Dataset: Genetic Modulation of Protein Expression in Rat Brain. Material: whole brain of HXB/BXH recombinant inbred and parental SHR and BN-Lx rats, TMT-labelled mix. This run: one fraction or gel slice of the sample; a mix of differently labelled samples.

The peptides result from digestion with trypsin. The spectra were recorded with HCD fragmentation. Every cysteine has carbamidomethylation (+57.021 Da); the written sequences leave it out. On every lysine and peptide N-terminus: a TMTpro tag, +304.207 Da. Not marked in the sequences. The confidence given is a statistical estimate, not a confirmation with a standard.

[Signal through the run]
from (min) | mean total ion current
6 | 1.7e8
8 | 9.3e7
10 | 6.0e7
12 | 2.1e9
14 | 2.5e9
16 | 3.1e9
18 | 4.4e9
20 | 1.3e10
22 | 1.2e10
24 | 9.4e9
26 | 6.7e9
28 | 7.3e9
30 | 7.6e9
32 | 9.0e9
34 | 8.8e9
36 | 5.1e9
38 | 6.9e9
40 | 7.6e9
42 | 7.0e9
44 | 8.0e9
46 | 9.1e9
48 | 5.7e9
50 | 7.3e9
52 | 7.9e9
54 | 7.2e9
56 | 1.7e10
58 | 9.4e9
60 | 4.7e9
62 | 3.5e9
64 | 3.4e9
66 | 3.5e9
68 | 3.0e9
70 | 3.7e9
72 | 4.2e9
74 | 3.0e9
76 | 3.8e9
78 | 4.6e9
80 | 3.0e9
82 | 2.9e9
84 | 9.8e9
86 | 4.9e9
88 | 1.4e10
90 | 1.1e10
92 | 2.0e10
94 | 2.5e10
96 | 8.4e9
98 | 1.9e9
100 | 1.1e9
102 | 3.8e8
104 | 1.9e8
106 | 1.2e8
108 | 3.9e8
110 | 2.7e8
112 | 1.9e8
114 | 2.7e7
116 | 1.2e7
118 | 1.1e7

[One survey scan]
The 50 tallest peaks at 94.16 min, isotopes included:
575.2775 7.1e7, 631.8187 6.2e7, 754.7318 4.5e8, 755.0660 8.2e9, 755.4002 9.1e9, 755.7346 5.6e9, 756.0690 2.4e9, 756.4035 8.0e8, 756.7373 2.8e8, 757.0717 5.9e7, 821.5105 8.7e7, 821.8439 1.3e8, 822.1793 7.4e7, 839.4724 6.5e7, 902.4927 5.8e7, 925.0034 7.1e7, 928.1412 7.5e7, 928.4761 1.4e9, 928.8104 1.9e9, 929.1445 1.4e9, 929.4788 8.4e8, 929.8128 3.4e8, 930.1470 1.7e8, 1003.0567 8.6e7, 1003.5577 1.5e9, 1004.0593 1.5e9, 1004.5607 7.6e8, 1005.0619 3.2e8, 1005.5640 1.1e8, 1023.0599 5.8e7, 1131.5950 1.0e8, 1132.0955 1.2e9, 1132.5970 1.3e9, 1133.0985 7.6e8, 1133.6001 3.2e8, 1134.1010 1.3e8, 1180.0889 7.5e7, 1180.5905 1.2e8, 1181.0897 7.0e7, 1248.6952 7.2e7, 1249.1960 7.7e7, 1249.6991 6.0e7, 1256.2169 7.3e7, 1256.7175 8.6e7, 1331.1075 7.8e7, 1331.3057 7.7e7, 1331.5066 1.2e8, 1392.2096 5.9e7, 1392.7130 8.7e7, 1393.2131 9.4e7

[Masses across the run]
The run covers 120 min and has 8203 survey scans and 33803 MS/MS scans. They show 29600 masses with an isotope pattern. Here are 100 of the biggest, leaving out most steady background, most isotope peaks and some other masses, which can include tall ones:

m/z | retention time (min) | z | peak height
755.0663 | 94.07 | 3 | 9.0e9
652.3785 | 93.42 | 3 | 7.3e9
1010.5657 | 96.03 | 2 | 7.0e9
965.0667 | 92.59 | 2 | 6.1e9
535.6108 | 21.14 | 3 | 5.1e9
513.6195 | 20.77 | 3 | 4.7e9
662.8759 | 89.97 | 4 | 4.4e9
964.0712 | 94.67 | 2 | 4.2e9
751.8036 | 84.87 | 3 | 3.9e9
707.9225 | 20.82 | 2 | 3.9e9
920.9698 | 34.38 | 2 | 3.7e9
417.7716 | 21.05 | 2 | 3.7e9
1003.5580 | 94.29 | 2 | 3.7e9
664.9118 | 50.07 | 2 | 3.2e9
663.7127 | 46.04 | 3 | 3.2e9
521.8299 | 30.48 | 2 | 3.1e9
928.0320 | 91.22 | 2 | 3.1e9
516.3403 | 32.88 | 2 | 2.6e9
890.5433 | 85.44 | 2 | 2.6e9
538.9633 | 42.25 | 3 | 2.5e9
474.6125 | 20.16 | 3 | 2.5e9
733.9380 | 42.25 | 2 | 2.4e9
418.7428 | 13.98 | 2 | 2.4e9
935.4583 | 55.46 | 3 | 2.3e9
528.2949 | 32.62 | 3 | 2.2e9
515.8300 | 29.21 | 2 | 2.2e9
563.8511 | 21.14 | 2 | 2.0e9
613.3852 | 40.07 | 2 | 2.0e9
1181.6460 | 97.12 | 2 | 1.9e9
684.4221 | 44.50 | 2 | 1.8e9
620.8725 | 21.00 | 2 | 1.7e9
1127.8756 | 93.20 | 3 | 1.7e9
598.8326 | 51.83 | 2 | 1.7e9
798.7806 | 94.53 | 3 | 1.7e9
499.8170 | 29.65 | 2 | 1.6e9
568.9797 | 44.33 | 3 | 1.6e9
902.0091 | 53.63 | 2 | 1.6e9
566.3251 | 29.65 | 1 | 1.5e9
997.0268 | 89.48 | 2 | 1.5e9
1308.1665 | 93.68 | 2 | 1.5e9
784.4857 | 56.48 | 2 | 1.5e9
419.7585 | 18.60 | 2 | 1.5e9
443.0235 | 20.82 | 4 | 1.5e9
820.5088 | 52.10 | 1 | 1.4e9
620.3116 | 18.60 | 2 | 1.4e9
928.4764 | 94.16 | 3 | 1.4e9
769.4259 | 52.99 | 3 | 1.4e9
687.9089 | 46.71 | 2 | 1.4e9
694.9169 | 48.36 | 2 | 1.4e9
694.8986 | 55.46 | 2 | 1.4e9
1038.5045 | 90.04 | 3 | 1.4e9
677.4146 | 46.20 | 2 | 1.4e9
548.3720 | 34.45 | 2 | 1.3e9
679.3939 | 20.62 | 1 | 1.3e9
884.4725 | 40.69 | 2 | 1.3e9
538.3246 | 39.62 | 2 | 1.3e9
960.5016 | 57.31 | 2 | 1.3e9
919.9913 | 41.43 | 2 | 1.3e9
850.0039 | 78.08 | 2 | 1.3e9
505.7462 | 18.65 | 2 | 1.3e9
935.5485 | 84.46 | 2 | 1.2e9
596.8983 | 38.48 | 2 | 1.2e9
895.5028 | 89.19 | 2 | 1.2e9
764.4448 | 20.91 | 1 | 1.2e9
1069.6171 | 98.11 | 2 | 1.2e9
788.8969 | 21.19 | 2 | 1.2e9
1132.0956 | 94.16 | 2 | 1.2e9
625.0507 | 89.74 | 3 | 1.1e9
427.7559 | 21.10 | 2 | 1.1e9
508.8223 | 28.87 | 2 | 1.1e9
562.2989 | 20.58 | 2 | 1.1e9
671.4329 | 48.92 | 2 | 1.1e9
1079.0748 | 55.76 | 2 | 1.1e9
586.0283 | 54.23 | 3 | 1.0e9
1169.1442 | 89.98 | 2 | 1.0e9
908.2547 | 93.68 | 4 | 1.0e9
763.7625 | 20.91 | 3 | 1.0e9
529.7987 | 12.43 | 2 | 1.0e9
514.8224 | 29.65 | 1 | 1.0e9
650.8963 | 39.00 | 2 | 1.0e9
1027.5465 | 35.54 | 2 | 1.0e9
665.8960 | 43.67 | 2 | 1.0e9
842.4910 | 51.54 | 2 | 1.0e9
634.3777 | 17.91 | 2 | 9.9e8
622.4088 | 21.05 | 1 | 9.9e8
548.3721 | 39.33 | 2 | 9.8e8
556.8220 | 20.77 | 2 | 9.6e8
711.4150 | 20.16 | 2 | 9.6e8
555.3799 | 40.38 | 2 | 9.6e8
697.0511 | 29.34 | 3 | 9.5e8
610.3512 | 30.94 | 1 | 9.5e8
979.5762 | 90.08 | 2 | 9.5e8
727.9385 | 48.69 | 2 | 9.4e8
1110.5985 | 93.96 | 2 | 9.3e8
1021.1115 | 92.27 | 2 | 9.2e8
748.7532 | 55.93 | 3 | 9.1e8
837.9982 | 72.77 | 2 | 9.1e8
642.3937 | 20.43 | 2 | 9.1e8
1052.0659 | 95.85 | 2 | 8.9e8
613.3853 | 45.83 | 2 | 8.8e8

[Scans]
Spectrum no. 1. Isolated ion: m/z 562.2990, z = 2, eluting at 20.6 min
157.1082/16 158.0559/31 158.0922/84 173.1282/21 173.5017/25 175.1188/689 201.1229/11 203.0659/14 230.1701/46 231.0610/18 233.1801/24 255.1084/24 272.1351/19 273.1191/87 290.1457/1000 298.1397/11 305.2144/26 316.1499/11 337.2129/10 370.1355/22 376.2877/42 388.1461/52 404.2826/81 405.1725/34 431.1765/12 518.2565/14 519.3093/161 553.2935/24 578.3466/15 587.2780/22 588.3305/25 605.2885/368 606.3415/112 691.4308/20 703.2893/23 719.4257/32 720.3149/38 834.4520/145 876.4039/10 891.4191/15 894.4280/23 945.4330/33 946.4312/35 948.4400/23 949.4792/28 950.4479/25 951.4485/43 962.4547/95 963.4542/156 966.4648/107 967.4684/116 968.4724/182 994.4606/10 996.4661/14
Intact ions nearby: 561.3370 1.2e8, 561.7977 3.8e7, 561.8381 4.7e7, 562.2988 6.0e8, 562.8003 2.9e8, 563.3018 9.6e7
First choice: VDSIDDR (near certain)
Protein: Spectrin beta chain (Sptbn1, A6JQC5)
Assignments: 157.1082 [y1-H2O] | 158.0922 [y1-NH3] | 173.1282 [int SI-CO] | 175.1188 [y1] | 201.1229 [int SI] | 203.0659 [int DS] | 231.0610 [int DD] | 272.1351 [y2-H2O] | 273.1191 [y2-NH3] | 290.1457 [y2] | 298.1397 [int DSI-H2O] | 305.2144 [intact tag] | 316.1499 [int DSI] | 376.2877 [a1] | 388.1461 [y3-NH3] | 404.2826 [b1] | 405.1725 [y3] | 431.1765 [int DSID] | 518.2565 [y4] | 519.3093 [b2] | 553.2935 [precursor-H2O++] | 578.3466 [a3] | 587.2780 [y5-H2O] | 588.3305 [b3-H2O] | 605.2885 [y5] | 606.3415 [b3] | 691.4308 [a4] | 703.2893 [y6-NH3] | 719.4257 [b4] | 720.3149 [y6] | 834.4520 [b5] | 949.4792 [b6]

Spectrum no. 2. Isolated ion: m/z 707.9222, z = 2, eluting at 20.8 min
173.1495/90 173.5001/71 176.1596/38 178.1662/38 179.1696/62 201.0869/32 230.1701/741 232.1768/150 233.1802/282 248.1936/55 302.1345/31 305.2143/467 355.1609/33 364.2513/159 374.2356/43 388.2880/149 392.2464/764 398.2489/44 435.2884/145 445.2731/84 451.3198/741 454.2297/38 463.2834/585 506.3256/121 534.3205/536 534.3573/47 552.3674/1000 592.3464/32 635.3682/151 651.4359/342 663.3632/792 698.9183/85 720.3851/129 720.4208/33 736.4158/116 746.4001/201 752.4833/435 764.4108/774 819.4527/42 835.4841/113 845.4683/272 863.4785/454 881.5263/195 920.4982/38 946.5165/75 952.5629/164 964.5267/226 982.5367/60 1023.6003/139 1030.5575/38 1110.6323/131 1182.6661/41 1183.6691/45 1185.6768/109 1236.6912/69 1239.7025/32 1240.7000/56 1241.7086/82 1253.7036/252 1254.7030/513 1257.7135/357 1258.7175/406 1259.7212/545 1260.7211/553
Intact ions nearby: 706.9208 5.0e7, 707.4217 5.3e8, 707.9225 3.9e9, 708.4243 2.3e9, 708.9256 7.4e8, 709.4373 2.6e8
First choice: SAAETVTK (near certain)
Protein: 10 kDa heat shock protein, mitochondrial (Hspe1, P26772)
Assignments: 201.0869 [int AE] | 302.1345 [int AET] | 305.2143 [intact tag] | 364.2513 [a1] | 392.2464 [b1] | 435.2884 [a2] | 445.2731 [b2-H2O] | 451.3198 [y1] | 463.2834 [b2] | 506.3256 [a3] | 534.3205 [b3] | 534.3573 [y2-H2O] | 552.3674 [y2] | 635.3682 [a4] | 651.4359 [y3] | 663.3632 [b4] | 698.9183 [precursor-H2O++] | 736.4158 [a5] | 746.4001 [b5-H2O] | 752.4833 [y4] | 764.4108 [b5] | 835.4841 [a6] | 845.4683 [b6-H2O] | 863.4785 [b6] | 881.5263 [y5] | 946.5165 [b7-H2O] | 952.5629 [y6] | 964.5267 [b7] | 1023.6003 [y7]

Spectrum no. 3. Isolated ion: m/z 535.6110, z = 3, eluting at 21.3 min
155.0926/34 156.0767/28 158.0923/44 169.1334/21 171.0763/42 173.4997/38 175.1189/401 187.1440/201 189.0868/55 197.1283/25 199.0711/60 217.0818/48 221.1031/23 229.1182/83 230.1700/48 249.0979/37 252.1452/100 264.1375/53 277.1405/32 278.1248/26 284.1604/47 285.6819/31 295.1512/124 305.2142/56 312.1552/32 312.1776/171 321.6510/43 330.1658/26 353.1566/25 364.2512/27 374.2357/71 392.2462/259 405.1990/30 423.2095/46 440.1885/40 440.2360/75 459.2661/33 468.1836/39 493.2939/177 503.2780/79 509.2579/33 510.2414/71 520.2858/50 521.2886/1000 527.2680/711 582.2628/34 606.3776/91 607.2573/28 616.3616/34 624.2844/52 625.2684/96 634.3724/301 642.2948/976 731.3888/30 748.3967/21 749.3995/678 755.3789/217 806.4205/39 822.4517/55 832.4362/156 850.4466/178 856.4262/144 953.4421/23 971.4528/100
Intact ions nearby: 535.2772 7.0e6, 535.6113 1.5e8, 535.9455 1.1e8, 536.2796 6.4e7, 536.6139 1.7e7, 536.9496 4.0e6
First choice: SELDTIDSQHR (near certain)
Protein: Amino acid transporter (Slc1a2, Q8K5B5)
Assignments: 158.0923 [y1-NH3] | 175.1189 [y1] | 189.0868 [int DT-CO] | 199.0711 [int DT-H2O] | 217.0818 [int DT] | 229.1182 [int LD] | 264.1375 [y4++] | 295.1512 [y2-NH3] | 305.2142 [intact tag] | 312.1552 [int LDT-H2O] | 312.1776 [y2] | 321.6510 [y5++] | 330.1658 [int LDT] | 353.1566 [int SQH] | 364.2512 [a1] | 392.2462 [b1] | 405.1990 [y10+++] | 423.2095 [y3-NH3] | 440.2360 [y3] | 468.1836 [int DSQH] | 493.2939 [a2] | 503.2780 [b2-H2O] | 509.2579 [y4-H2O] | 510.2414 [y4-NH3] | 521.2886 [b2] | 527.2680 [y4] | 606.3776 [a3] | 616.3616 [b3-H2O] | 624.2844 [y5-H2O] | 625.2684 [y5-NH3] | 634.3724 [b3] | 642.2948 [y5] | 731.3888 [b4-H2O] | 749.3995 [b4] | 755.3789 [y6] | 822.4517 [a5] | 832.4362 [b5-H2O] | 850.4466 [b5] | 856.4262 [y7] | 953.4421 [y8-H2O] | 971.4528 [y8]

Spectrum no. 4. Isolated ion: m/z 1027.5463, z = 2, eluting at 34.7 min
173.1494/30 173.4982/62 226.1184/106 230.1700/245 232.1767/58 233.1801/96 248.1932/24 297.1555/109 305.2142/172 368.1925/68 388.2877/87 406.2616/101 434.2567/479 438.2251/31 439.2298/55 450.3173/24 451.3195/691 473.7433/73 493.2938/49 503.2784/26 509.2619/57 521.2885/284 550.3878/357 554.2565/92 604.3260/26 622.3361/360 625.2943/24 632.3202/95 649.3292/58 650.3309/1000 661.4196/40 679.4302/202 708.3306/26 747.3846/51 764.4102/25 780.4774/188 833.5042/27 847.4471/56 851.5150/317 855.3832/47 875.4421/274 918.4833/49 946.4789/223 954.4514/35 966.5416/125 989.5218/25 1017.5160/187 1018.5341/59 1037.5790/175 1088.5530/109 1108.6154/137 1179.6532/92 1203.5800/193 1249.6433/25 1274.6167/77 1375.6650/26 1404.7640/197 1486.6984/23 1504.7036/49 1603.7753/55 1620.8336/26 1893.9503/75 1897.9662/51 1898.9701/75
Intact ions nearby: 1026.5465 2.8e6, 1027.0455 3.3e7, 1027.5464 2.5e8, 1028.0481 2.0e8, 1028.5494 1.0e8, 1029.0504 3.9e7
First choice: ESEPQAAADATEVK (near certain)
Protein: Brain abundant, membrane attached signal protein 1 (Basp1, A0ABK0LPS0)
Assignments: 226.1184 [int PQ] | 297.1555 [int PQA] | 305.2142 [intact tag] | 368.1925 [int PQAA] | 406.2616 [a1] | 434.2567 [b1] | 439.2298 [int PQAAA] | 451.3195 [y1] | 493.2938 [a2] | 503.2784 [b2-H2O] | 521.2885 [b2] | 550.3878 [y2] | 554.2565 [int PQAAAD] | 622.3361 [a3] | 632.3202 [b3-H2O] | 650.3309 [b3] | 661.4196 [y3-H2O] | 679.4302 [y3] | 747.3846 [b4] | 780.4774 [y4] | 833.5042 [y5-H2O] | 847.4471 [a5] | 851.5150 [y5] | 875.4421 [b5] | 918.4833 [a6] | 946.4789 [b6] | 966.5416 [y6] | 989.5218 [a7] | 1017.5160 [b7] | 1018.5341 [precursor-H2O++] | 1037.5790 [y7] | 1088.5530 [b8] | 1108.6154 [y8] | 1179.6532 [y9] | 1203.5800 [b9] | 1274.6167 [b10] | 1375.6650 [b11] | 1404.7640 [y11] | 1486.6984 [b12-H2O] | 1504.7036 [b12] | 1603.7753 [b13] | 1620.8336 [y13]

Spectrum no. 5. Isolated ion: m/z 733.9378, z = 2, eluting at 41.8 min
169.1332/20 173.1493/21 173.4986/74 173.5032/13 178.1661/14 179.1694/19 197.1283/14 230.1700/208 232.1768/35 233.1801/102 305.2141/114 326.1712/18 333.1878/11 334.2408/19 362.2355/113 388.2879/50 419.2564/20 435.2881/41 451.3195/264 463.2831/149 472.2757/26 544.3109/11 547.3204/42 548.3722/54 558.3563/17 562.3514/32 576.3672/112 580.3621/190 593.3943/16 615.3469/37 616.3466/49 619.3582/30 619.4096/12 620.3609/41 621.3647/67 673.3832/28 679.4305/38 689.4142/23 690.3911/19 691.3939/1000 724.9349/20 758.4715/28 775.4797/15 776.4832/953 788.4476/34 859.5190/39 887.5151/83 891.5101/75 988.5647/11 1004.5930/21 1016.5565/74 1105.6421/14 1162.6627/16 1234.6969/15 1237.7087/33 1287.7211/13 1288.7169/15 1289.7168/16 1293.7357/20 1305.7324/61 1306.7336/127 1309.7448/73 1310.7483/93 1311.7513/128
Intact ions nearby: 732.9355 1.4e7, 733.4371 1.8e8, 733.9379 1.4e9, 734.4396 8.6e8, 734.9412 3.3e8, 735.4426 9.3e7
First choice: GTLDPVEK (near certain)
Protein: Heat shock cognate 71 kDa protein (Hspa8, P63018)
Assignments: 169.1332 [int PV-CO] | 197.1283 [int PV] | 305.2141 [intact tag] | 326.1712 [int LDP] | 334.2408 [a1] | 362.2355 [b1] | 435.2881 [a2] | 451.3195 [y1] | 463.2831 [b2] | 548.3722 [a3] | 558.3563 [b3-H2O] | 562.3514 [y2-H2O] | 576.3672 [b3] | 580.3621 [y2] | 673.3832 [b4-H2O] | 679.4305 [y3] | 691.3939 [b4] | 724.9349 [precursor-H2O++] | 758.4715 [y4-H2O] | 776.4832 [y4] | 788.4476 [b5] | 859.5190 [a6] | 887.5151 [b6] | 891.5101 [y5] | 988.5647 [a7] | 1004.5930 [y6] | 1016.5565 [b7] | 1105.6421 [y7]

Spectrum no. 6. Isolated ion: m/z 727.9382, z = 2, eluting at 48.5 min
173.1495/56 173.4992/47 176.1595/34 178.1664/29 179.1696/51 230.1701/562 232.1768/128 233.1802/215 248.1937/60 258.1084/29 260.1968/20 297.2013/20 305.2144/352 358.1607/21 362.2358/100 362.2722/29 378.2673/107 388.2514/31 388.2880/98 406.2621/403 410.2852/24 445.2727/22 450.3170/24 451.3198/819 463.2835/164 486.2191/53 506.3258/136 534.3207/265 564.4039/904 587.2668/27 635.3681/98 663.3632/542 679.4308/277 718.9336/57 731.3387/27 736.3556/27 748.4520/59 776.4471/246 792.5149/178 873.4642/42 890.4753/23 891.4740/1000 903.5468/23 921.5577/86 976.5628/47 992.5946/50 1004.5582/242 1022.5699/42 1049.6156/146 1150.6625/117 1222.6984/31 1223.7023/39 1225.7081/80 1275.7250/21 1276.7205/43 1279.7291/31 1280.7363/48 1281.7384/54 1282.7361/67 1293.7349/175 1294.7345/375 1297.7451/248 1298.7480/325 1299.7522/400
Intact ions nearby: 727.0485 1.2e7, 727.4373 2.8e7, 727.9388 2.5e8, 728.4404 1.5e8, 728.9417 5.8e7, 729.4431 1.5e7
First choice: TGAELDIK (near certain)
Protein: Microtubule-associated protein 1B (Map1b, P15205)
Assignments: 258.1084 [int GAE] | 305.2144 [intact tag] | 358.1607 [int ELD] | 378.2673 [a1] | 388.2514 [y4-NH3++] | 406.2621 [b1] | 445.2727 [b2-H2O] | 451.3198 [y1] | 463.2835 [b2] | 506.3258 [a3] | 534.3207 [b3] | 564.4039 [y2] | 635.3681 [a4] | 663.3632 [b4] | 679.4308 [y3] | 718.9336 [precursor-H2O++] | 748.4520 [a5] | 776.4471 [b5] | 792.5149 [y4] | 873.4642 [b6-H2O] | 891.4740 [b6] | 903.5468 [y5-H2O] | 921.5577 [y5] | 976.5628 [a7] | 992.5946 [y6] | 1004.5582 [b7] | 1049.6156 [y7]

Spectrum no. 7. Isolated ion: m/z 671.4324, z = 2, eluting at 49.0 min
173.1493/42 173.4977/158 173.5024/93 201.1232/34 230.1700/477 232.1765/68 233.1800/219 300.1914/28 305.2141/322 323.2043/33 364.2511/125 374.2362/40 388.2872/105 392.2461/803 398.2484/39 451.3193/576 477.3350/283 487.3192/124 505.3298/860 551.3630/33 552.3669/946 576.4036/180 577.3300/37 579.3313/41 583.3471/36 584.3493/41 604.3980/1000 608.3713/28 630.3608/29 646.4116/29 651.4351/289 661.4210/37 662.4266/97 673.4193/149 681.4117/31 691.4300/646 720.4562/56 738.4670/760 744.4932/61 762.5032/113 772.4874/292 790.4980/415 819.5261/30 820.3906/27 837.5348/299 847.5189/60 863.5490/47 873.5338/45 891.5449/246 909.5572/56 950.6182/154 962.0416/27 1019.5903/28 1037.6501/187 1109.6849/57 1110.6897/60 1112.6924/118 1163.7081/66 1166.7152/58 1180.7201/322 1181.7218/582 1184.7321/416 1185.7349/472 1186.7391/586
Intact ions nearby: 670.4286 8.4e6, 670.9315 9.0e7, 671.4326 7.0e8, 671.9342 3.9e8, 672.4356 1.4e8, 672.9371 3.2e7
First choice: SLVSVTK (near certain)
Protein: Heat shock protein HSP 90-beta (Hsp90ab1, P34058)
Assignments: 201.1232 [int VT] | 300.1914 [int LVS] | 305.2141 [intact tag] | 364.2511 [a1] | 392.2461 [b1] | 451.3193 [y1] | 477.3350 [a2] | 487.3192 [b2-H2O] | 505.3298 [b2] | 552.3669 [y2] | 576.4036 [a3] | 604.3980 [b3] | 651.4351 [y3] | 662.4266 [precursor-H2O++] | 673.4193 [b4-H2O] | 691.4300 [b4] | 720.4562 [y4-H2O] | 738.4670 [y4] | 762.5032 [a5] | 772.4874 [b5-H2O] | 790.4980 [b5] | 819.5261 [y5-H2O] | 837.5348 [y5] | 863.5490 [a6] | 873.5338 [b6-H2O] | 891.5449 [b6] | 950.6182 [y6]

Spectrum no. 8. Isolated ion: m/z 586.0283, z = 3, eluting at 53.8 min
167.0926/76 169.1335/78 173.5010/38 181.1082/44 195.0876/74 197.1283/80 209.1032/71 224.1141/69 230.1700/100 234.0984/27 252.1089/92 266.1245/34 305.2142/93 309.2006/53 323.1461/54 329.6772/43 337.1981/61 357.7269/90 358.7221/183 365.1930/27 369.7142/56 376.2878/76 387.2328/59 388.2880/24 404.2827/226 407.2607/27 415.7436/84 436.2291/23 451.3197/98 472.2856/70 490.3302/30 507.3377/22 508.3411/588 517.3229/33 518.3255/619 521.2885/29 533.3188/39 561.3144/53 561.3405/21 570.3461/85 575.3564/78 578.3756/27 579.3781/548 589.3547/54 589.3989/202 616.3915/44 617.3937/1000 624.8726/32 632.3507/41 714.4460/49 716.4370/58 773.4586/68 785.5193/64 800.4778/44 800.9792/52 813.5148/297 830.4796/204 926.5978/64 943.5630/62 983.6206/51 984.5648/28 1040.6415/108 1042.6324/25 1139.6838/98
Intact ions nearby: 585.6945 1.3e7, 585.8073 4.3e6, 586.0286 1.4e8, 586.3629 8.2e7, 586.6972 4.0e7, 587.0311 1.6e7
First choice: VNVPVIGGHAGK (near certain)
Protein: Malate dehydrogenase, mitochondrial (Mdh2, P04636)
Assignments: 167.0926 [int GH-CO] | 169.1335 [int VP-CO] | 181.1082 [int HA-CO] | 195.0876 [int GH] | 197.1283 [int VP] | 209.1032 [int HA] | 252.1089 [int GGH] | 266.1245 [int GHA] | 305.2142 [intact tag] | 323.1461 [int GGHA] | 358.7221 [y4++] | 365.1930 [int IGGH] | 376.2878 [a1] | 387.2328 [y5++] | 404.2827 [b1] | 415.7436 [y6++] | 451.3197 [y1] | 472.2856 [y7++] | 490.3302 [a2] | 508.3411 [y2] | 518.3255 [b2] | 561.3144 [int PVIGGH] | 570.3461 [y9++] | 579.3781 [y3] | 589.3547 [b9++] | 589.3989 [a3] | 617.3937 [b3] | 624.8726 [b10++] | 714.4460 [b4] | 716.4370 [y4] | 773.4586 [y5] | 785.5193 [a5] | 813.5148 [b5] | 830.4796 [y6] | 926.5978 [b6] | 943.5630 [y7] | 983.6206 [b7] | 1040.6415 [b8] | 1042.6324 [y8] | 1139.6838 [y9]

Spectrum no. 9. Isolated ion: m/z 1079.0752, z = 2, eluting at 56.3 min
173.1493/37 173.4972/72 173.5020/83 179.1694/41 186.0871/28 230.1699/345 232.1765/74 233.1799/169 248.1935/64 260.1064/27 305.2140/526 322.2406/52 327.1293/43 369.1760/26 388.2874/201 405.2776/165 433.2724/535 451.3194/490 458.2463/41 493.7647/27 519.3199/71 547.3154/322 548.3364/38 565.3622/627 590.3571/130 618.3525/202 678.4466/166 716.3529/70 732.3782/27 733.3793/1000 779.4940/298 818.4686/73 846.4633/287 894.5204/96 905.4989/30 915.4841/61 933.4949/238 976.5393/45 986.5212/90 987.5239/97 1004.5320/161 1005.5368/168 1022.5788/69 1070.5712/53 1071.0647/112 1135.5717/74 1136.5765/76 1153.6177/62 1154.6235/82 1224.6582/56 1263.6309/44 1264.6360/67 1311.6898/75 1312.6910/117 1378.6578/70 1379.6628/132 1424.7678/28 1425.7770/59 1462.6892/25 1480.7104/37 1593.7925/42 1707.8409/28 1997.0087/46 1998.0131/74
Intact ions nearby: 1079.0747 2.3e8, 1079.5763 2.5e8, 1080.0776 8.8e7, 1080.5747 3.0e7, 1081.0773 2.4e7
First choice: QNADISAMQDTINK (near certain)
Protein: Neurofilament light polypeptide (Nefl, P19527)
Assignments: 186.0871 [int NA] | 260.1064 [int MQ] | 305.2140 [intact tag] | 405.2776 [a1] | 433.2724 [b1] | 451.3194 [y1] | 519.3199 [a2] | 547.3154 [b2] | 548.3364 [y2-NH3] | 565.3622 [y2] | 590.3571 [a3] | 618.3525 [b3] | 678.4466 [y3] | 716.3529 [b4-NH3] | 733.3793 [b4] | 779.4940 [y4] | 818.4686 [a5] | 846.4633 [b5] | 894.5204 [y5] | 905.4989 [a6] | 915.4841 [b6-H2O] | 933.4949 [b6] | 976.5393 [a7] | 986.5212 [b7-H2O] | 987.5239 [b7-H2O M+1] | 1004.5320 [b7] | 1005.5368 [b7 M+1] | 1022.5788 [y6] | 1070.5712 [precursor-NH3++] | 1071.0647 [precursor-NH3++ M+1] | 1135.5717 [b8] | 1136.5765 [b8 M+1] | 1153.6177 [y7] | 1154.6235 [y7 M+1] | 1224.6582 [y8] | 1263.6309 [b9] | 1264.6360 [b9 M+1] | 1311.6898 [y9] | 1312.6910 [y9 M+1] | 1378.6578 [b10] | 1424.7678 [y10] | 1462.6892 [b11-NH3] | 1707.8409 [y13-NH3]

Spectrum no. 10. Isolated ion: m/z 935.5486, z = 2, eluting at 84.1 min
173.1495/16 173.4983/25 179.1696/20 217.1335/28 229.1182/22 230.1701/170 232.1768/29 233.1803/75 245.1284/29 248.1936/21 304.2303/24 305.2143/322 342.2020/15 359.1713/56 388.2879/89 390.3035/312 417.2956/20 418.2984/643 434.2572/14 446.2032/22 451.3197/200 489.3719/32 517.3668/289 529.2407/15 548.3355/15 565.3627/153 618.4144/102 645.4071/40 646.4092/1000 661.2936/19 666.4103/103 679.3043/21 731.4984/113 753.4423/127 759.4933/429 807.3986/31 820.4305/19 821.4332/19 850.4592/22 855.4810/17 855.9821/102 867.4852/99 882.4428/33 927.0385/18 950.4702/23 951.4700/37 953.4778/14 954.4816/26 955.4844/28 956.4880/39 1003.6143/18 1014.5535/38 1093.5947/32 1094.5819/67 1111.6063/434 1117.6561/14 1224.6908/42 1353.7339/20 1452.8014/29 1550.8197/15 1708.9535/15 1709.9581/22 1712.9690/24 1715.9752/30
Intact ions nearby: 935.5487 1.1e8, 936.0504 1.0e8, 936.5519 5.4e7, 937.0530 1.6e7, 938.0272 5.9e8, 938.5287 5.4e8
First choice: IVEIPFNSTNK (near certain)
Protein: Sodium/potassium-transporting ATPase subunit alpha-1 (Atp1a1, P06685)
Assignments: 217.1335 [int PF-CO] | 229.1182 [int VE] | 245.1284 [int PF] | 305.2143 [intact tag] | 342.2020 [int VEI] | 359.1713 [int PFN] | 390.3035 [a1] | 418.2984 [b1] | 446.2032 [int PFNS] | 451.3197 [y1] | 489.3719 [a2] | 517.3668 [b2] | 548.3355 [y2-NH3] | 565.3627 [y2] | 618.4144 [a3] | 646.4092 [b3] | 661.2936 [int PFNSTN] | 666.4103 [y3] | 731.4984 [a4] | 753.4423 [y4] | 759.4933 [b4] | 850.4592 [y5-NH3] | 867.4852 [y5] | 927.0385 [precursor-NH3++] | 1003.6143 [b6] | 1014.5535 [y6] | 1093.5947 [y7-H2O] | 1094.5819 [y7-NH3] | 1111.6063 [y7] | 1117.6561 [b7] | 1224.6908 [y8] | 1353.7339 [y9] | 1452.8014 [y10]

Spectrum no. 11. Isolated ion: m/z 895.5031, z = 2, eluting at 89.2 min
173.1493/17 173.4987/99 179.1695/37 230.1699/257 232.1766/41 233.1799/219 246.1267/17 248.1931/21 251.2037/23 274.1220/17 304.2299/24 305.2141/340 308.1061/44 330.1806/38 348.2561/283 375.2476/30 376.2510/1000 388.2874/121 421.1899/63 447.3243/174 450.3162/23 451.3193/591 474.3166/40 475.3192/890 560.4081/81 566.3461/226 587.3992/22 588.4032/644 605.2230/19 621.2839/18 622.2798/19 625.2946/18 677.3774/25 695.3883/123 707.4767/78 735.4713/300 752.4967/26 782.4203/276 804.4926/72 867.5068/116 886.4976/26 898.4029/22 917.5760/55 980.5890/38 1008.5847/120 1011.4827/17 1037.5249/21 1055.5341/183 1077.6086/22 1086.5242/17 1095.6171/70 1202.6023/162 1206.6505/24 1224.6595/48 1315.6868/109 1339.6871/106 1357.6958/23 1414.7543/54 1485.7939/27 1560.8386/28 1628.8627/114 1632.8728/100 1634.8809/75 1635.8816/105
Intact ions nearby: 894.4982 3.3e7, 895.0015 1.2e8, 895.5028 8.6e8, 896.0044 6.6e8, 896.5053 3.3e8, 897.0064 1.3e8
First choice: AVLFCLSEDK (near certain)
Protein: Cofilin-1 (Cfl1, P45592)
Assignments: 246.1267 [int CL-CO] | 274.1220 [int CL] | 305.2141 [intact tag] | 308.1061 [int FC] | 348.2561 [a1] | 376.2510 [b1] | 421.1899 [int LFC] | 447.3243 [a2] | 451.3193 [y1] | 475.3192 [b2] | 560.4081 [a3] | 566.3461 [y2] | 588.4032 [b3] | 677.3774 [y3-H2O] | 695.3883 [y3] | 707.4767 [a4] | 735.4713 [b4] | 782.4203 [y4] | 886.4976 [precursor-H2O++] | 980.5890 [a6] | 1008.5847 [b6] | 1037.5249 [y6-H2O] | 1055.5341 [y6] | 1077.6086 [b7-H2O] | 1095.6171 [b7] | 1202.6023 [y7] | 1206.6505 [b8-H2O] | 1224.6595 [b8] | 1315.6868 [y8] | 1339.6871 [b9] | 1414.7543 [y9]

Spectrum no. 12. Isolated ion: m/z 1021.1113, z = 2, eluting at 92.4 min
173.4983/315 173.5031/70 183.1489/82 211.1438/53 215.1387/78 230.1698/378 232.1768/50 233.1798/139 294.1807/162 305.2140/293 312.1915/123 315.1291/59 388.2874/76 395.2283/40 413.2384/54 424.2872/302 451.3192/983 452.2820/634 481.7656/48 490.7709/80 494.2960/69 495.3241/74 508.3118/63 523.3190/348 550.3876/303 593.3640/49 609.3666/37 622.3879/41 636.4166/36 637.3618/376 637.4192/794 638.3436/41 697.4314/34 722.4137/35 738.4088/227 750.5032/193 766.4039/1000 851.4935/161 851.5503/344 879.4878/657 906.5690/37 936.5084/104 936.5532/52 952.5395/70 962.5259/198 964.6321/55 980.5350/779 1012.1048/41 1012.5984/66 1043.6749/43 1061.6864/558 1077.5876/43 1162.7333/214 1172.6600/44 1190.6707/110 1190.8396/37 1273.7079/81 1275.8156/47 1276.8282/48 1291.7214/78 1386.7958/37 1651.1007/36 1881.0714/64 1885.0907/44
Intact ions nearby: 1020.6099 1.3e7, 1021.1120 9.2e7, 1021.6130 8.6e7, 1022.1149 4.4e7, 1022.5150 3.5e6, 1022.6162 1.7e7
First choice: FANEITPITISVK (near certain)
Protein: Acetyl-CoA acetyltransferase, mitochondrial (Acat1, P17764)
Assignments: 183.1489 [int PI-CO] | 211.1438 [int PI] | 215.1387 [int IT] | 294.1807 [int ITP-H2O] | 305.2140 [intact tag] | 312.1915 [int ITP] | 315.1291 [int ANE] | 413.2384 [int TPIT] | 424.2872 [a1] | 451.3192 [y1] | 452.2820 [b1] | 495.3241 [a2] | 523.3190 [b2] | 550.3876 [y2] | 609.3666 [a3] | 637.3618 [b3] | 637.4192 [y3] | 738.4088 [a4] | 750.5032 [y4] | 766.4039 [b4] | 851.4935 [a5] | 851.5503 [y5] | 879.4878 [b5] | 952.5395 [a6] | 962.5259 [b6-H2O] | 964.6321 [y6] | 980.5350 [b6] | 1012.1048 [precursor-H2O++] | 1012.5984 [precursor-NH3++] | 1043.6749 [y7-H2O] | 1061.6864 [y7] | 1077.5876 [b7] | 1162.7333 [y8] | 1172.6600 [b8-H2O] | 1190.6707 [b8] | 1273.7079 [b9-H2O] | 1275.8156 [y9] | 1276.8282 [y9 M+1] | 1291.7214 [b9] | 1386.7958 [b10-H2O]

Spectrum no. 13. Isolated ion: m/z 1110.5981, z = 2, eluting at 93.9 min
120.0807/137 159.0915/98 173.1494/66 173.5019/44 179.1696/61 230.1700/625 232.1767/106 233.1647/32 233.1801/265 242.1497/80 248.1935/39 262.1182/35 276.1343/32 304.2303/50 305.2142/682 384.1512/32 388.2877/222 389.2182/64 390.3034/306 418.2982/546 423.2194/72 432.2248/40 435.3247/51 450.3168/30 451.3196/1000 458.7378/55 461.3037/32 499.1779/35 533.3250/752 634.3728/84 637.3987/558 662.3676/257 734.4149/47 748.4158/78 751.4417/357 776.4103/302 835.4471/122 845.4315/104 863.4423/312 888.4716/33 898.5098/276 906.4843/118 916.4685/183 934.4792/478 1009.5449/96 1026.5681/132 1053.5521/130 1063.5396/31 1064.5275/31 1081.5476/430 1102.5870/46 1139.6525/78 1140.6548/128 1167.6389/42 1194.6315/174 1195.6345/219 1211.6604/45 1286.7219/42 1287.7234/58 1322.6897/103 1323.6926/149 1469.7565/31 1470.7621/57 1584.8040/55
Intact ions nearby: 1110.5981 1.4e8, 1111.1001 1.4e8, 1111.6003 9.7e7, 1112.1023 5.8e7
First choice: LDENSAFLQFNWK (near certain)
Protein: Spectrin alpha chain, non-erythrocytic 1 (Sptan1, P16086)
Assignments: 120.0807 [imm(F)] | 159.0915 [imm(W)] | 242.1497 [int LQ] | 262.1182 [int FN] | 276.1343 [int QF] | 305.2142 [intact tag] | 389.2182 [int FLQ] | 390.3034 [a1] | 418.2982 [b1] | 451.3196 [y1] | 533.3250 [b2] | 634.3728 [a3] | 637.3987 [y2] | 662.3676 [b3] | 734.4149 [y3-NH3] | 748.4158 [a4] | 751.4417 [y3] | 776.4103 [b4] | 835.4471 [a5] | 845.4315 [b5-H2O] | 863.4423 [b5] | 898.5098 [y4] | 906.4843 [a6] | 916.4685 [b6-H2O] | 934.4792 [b6] | 1009.5449 [y5-NH3] | 1026.5681 [y5] | 1053.5521 [a7] | 1063.5396 [b7-H2O] | 1064.5275 [b7-NH3] | 1081.5476 [b7] | 1139.6525 [y6] | 1194.6315 [b8] | 1195.6345 [b8 M+1] | 1286.7219 [y7] | 1287.7234 [y7 M+1] | 1322.6897 [b9] | 1323.6926 [b9 M+1] | 1469.7565 [b10]

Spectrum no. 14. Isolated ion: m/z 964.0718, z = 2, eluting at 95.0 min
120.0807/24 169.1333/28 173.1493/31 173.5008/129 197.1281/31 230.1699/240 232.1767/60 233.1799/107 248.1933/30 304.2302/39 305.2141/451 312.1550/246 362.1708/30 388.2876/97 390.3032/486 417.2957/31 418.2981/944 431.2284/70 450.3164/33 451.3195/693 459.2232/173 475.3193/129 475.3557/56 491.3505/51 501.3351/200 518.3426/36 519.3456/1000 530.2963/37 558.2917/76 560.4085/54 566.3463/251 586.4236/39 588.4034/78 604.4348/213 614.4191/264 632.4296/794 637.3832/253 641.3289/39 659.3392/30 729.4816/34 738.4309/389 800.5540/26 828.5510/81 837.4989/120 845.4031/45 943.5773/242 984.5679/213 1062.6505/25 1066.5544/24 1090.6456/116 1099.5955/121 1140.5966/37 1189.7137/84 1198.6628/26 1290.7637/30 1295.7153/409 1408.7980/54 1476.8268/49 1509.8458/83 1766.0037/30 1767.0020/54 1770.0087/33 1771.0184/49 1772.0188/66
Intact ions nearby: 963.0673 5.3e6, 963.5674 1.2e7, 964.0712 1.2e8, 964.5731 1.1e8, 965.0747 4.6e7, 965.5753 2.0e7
First choice: ITLPVDFVTADK (near certain)
Protein: Phosphoglycerate kinase 1 (Pgk1, P16617)
Assignments: 120.0807 [imm(F)] | 169.1333 [int PV-CO] | 197.1281 [int PV] | 305.2141 [intact tag] | 312.1550 [int PVD] | 362.1708 [int VDF] | 390.3032 [a1] | 418.2981 [b1] | 451.3195 [y1] | 459.2232 [int PVDF] | 491.3505 [a2] | 501.3351 [b2-H2O] | 519.3456 [b2] | 558.2917 [int PVDFV] | 566.3463 [y2] | 604.4348 [a3] | 614.4191 [b3-H2O] | 632.4296 [b3] | 637.3832 [y3] | 659.3392 [int PVDFVT] | 729.4816 [b4] | 738.4309 [y4] | 800.5540 [a5] | 828.5510 [b5] | 837.4989 [y5] | 943.5773 [b6] | 984.5679 [y6] | 1062.6505 [a7] | 1090.6456 [b7] | 1099.5955 [y7] | 1189.7137 [b8] | 1198.6628 [y8] | 1290.7637 [b9] | 1295.7153 [y9] | 1408.7980 [y10] | 1476.8268 [b11] | 1509.8458 [y11]

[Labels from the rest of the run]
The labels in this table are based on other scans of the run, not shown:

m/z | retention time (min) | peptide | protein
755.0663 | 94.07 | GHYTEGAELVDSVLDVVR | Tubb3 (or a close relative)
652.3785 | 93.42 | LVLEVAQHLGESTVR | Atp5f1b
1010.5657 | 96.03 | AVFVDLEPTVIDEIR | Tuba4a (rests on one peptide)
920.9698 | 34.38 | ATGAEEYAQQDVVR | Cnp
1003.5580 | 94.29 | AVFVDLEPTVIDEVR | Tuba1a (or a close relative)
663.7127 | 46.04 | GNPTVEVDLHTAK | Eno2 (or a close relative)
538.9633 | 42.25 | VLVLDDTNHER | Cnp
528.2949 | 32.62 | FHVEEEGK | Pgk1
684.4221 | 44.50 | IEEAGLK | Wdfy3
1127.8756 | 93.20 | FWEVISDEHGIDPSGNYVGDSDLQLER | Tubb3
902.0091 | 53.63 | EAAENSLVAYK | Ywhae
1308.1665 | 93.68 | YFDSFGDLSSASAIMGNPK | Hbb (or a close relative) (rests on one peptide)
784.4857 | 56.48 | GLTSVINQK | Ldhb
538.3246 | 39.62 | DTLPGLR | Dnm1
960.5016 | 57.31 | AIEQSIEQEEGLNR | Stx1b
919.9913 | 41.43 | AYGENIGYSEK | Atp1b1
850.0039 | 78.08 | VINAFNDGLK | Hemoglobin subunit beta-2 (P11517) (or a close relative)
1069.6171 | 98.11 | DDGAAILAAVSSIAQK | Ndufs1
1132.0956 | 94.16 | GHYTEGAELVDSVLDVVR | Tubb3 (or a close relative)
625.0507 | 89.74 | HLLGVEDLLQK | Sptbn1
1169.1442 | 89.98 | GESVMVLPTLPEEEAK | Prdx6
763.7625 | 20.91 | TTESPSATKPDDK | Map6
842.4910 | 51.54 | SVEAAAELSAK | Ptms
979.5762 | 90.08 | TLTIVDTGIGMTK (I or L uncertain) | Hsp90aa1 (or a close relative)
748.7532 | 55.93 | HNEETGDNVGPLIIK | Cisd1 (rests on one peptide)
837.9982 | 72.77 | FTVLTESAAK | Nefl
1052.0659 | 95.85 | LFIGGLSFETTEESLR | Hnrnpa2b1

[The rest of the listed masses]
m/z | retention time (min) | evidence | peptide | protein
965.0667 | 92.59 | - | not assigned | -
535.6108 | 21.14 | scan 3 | SELDTIDSQHR | Slc1a2
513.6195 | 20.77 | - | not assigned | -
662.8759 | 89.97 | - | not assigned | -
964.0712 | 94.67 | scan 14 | ITLPVDFVTADK | Pgk1
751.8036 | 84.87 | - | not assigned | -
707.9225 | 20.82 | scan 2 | SAAETVTK | Hspe1
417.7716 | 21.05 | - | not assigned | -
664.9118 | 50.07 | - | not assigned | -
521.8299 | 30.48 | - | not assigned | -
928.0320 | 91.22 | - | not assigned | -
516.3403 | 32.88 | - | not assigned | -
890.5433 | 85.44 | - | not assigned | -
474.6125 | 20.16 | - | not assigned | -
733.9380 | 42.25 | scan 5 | GTLDPVEK | Hspa8
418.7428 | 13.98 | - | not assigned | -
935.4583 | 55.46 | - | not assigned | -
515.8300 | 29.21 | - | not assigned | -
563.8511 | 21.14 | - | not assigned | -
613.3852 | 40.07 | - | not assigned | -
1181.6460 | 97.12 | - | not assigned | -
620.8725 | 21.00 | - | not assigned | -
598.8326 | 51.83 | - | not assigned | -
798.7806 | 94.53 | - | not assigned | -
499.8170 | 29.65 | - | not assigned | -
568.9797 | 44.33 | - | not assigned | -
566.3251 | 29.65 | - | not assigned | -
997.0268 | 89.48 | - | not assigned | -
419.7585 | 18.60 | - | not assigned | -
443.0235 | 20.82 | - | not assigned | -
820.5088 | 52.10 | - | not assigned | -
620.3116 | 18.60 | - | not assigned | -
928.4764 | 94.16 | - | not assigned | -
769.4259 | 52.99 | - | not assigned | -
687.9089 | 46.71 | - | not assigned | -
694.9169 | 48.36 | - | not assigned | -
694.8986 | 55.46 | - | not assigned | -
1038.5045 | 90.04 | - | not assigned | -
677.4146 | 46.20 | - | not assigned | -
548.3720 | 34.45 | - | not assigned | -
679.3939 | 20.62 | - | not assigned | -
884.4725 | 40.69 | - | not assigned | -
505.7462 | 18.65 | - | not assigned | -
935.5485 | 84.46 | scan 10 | IVEIPFNSTNK | Atp1a1
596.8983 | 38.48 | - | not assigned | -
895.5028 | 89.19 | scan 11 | AVLFCLSEDK | Cfl1
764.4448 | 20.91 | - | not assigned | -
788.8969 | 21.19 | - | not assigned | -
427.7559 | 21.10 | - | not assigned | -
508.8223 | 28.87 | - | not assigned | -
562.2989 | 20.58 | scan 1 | VDSIDDR | Sptbn1
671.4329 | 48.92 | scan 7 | SLVSVTK | Hsp90ab1
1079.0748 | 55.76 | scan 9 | QNADISAMQDTINK | Nefl
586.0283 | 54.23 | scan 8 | VNVPVIGGHAGK | Mdh2
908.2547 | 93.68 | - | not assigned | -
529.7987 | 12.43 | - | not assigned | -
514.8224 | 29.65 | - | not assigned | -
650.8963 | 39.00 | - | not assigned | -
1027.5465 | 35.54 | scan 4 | ESEPQAAADATEVK | Basp1
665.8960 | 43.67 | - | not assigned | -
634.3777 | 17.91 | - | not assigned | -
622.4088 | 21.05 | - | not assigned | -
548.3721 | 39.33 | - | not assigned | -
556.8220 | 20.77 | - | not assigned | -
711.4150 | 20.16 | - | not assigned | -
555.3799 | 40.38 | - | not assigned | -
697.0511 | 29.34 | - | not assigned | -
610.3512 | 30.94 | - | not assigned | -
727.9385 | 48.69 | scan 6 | TGAELDIK | Map1b
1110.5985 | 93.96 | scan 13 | LDENSAFLQFNWK | Sptan1
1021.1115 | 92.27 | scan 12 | FANEITPITISVK | Acat1
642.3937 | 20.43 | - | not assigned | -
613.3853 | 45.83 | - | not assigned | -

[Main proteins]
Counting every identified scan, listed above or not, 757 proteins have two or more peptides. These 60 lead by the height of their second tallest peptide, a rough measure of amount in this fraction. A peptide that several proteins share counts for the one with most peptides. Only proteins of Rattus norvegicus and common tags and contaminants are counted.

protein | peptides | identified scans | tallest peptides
2',3'-cyclic-nucleotide 3'-phosphodiesterase (Cnp, P13233) | 6 | 46 | 3.7e9 2.5e9 1.5e8
Phosphoglycerate kinase 1 (Pgk1, P16617) | 4 | 21 | 4.2e9 2.2e9 1.6e7
Tubulin beta-3 chain (Tubb3, Q4QRB4) | 8 | 110 | 9.0e9 1.7e9 6.1e8
Spectrin beta chain (Sptbn1, A6JQC5) | 17 | 45 | 1.1e9 1.1e9 5.8e8
Neurofilament light polypeptide (Nefl, P19527) | 6 | 60 | 1.1e9 9.1e8 6.2e8
Sodium/potassium-transporting ATPase subunit alpha-3 (Atp1a3, P06687) | 6 | 81 | 7.6e8 6.7e8 9.9e7
Tubulin alpha-1A chain (Tuba1a, P68370) (or a close relative) | 6 | 51 | 3.7e9 6.2e8 1.2e8
NADH-ubiquinone oxidoreductase 75 kDa subunit, mitochondrial (Ndufs1, Q66HF1) | 8 | 23 | 1.2e9 6.1e8 6.0e7
Microtubule-associated protein 1B (Map1b, P15205) | 10 | 28 | 9.4e8 5.9e8 3.1e8
14-3-3 protein epsilon (Ywhae, P62260) | 7 | 40 | 1.6e9 5.2e8 7.9e7
Spectrin alpha chain, non-erythrocytic 1 (Sptan1, P16086) | 11 | 31 | 9.3e8 4.8e8 3.8e8
Aconitate hydratase, mitochondrial (Aco2, Q9ER34) | 5 | 16 | 5.0e8 4.7e8 3.0e8
Protein kinase C and casein kinase substrate in neurons protein 1 (Pacsin1, Q9Z0W5) | 2 | 9 | 5.8e8 4.6e8
Heat shock protein HSP 90-beta (Hsp90ab1, P34058) | 2 | 8 | 1.1e9 4.4e8
Malate dehydrogenase, mitochondrial (Mdh2, P04636) | 5 | 21 | 1.0e9 3.8e8 1.7e8
Glucose-6-phosphate isomerase (Gpi, Q6P6V0) | 3 | 14 | 5.2e8 3.5e8 4.9e6
Heat shock protein HSP 90-alpha (Hsp90aa1, P82995) | 7 | 37 | 9.5e8 3.4e8 1.9e8
Brain abundant, membrane attached signal protein 1 (Basp1, A0ABK0LPS0) | 4 | 21 | 1.0e9 3.4e8 5.2e7
Clathrin heavy chain 1 (Cltc, P11442) | 9 | 42 | 7.8e8 3.3e8 1.8e8
Sodium/potassium-transporting ATPase subunit beta-1 (Atp1b1, P07340) | 3 | 16 | 1.3e9 3.2e8 9.6e6
Amino acid transporter (Slc1a2, Q8K5B5) | 4 | 35 | 5.1e9 3.0e8 4.0e6
Coronin-1A (Coro1a, Q91ZN1) | 3 | 10 | 3.7e8 2.8e8 2.1e7
Microtubule-associated protein 1A (Map1a, P34926) | 9 | 20 | 6.7e8 2.7e8 1.2e8
Heat shock cognate 71 kDa protein (Hspa8, P63018) | 9 | 29 | 2.4e9 2.6e8 6.5e7
Lactoylglutathione lyase (Glo1, Q6P7Q4) | 2 | 9 | 3.5e8 2.3e8
Calcium/calmodulin-dependent protein kinase type II subunit beta (Camk2b, P08413) | 5 | 25 | 8.7e8 2.1e8 1.5e8
Transitional endoplasmic reticulum ATPase (Vcp, P46462) | 4 | 19 | 3.2e8 2.1e8 2.0e8
Spectrin beta chain, non-erythrocytic 2 (Sptbn2, Q9QWN8) | 9 | 29 | 2.1e8 2.0e8 1.6e8
Amino acid transporter heavy chain SLC3A2 (Slc3a2, Q794F9) | 4 | 10 | 2.1e8 2.0e8 2.5e7
26S proteasome non-ATPase regulatory subunit 6 (Psmd6, Q6PCT9) | 3 | 8 | 2.4e8 1.9e8 3.4e6
Synaptotagmin-2 (Syt2, P29101) | 2 | 4 | 7.1e8 1.9e8
Cytoplasmic dynein 1 heavy chain 1 (Dync1h1, P38650) | 18 | 40 | 2.8e8 1.8e8 1.7e8
Neurofilament medium polypeptide (Nefm, P12839) | 6 | 24 | 7.3e8 1.8e8 9.3e7
Myelin proteolipid protein (Plp1, P60203) | 3 | 9 | 3.0e8 1.8e8 1.4e7
Sodium/potassium-transporting ATPase subunit alpha-1 (Atp1a1, P06685) | 8 | 68 | 1.2e9 1.7e8 1.4e8
Ras-related protein Rab-3A (Rab3a, P63012) | 2 | 35 | 5.5e8 1.7e8
V-type proton ATPase catalytic subunit A (Atp6v1a, A0A1W2Q641) | 5 | 29 | 2.1e9 1.7e8 1.2e8
60 kDa heat shock protein, mitochondrial (Hspd1, P63039) | 6 | 14 | 3.6e8 1.7e8 4.8e7
Unconventional myosin-Va (Myo5a, Q9QYF3) | 6 | 14 | 2.4e8 1.7e8 9.2e7
Microtubule-associated protein 6 (Map6, Q63560) | 3 | 11 | 1.0e9 1.7e8 2.7e7
Alpha-1-inhibitor 3 (A1i3, P14046) | 6 | 10 | 1.8e8 1.7e8 8.6e7
Heterogeneous nuclear ribonucleoproteins A2/B1 (Hnrnpa2b1, A7VJC2) | 5 | 28 | 8.9e8 1.6e8 1.5e8
Endoplasmic reticulum chaperone BiP (Hspa5, P06761) | 5 | 25 | 7.0e8 1.6e8 3.0e7
Reticulon-4 (Rtn4, Q9JK11) | 7 | 12 | 1.7e8 1.6e8 5.9e7
V-type proton ATPase subunit E 1 (Atp6v1e1, Q6PCU2) | 3 | 12 | 3.3e8 1.6e8 4.4e7
Sodium/potassium-transporting ATPase subunit alpha-2 (Atp1a2, P06686) | 7 | 27 | 1.8e8 1.5e8 9.9e7
Guanine nucleotide-binding protein G(I)/G(S)/G(T) subunit beta-1 (Gnb1, P54311) | 2 | 15 | 5.9e8 1.5e8
Aminopeptidase (Npepps, F1M9V7) | 3 | 6 | 1.6e8 1.5e8 0
Nck-associated protein 1 (Nckap1, P55161) | 4 | 21 | 5.9e8 1.4e8 2.6e7
ATP synthase F(1) complex subunit alpha, mitochondrial (Atp5f1a, P15999) | 5 | 20 | 3.2e8 1.4e8 7.7e7
Aldo-keto reductase family 1 member A1 (Akr1a1, P51635) | 3 | 8 | 1.8e8 1.4e8 1.7e7
T-complex protein 1 subunit beta (Cct2, Q5XIM9) | 3 | 6 | 2.9e8 1.4e8 2.6e6
Myelin basic protein (Mbp, P02688) | 3 | 45 | 1.1e10 1.3e8 8.3e6
Dihydropyrimidinase-related protein 2 (Dpysl2, P47942) | 7 | 28 | 8.0e8 1.3e8 3.4e7
Microtubule-associated protein 2 (Map2, P15146) | 10 | 25 | 7.9e8 1.3e8 8.7e7
Synaptosomal-associated protein 25 (Snap25, P60881) | 2 | 14 | 6.2e8 1.3e8
Neurochondrin (Ncdn, O35095) | 3 | 10 | 6.3e8 1.3e8 7.4e6
Gelsolin (Gsn, Q68FP1) | 3 | 4 | 1.7e8 1.3e8 3.9e6
Eukaryotic initiation factor 4A-II (Eif4a2, Q5RKI1) | 6 | 12 | 1.5e8 1.2e8 6.3e7
Transforming protein RhoA (Rhoa, P61589) | 2 | 10 | 2.3e8 1.2e8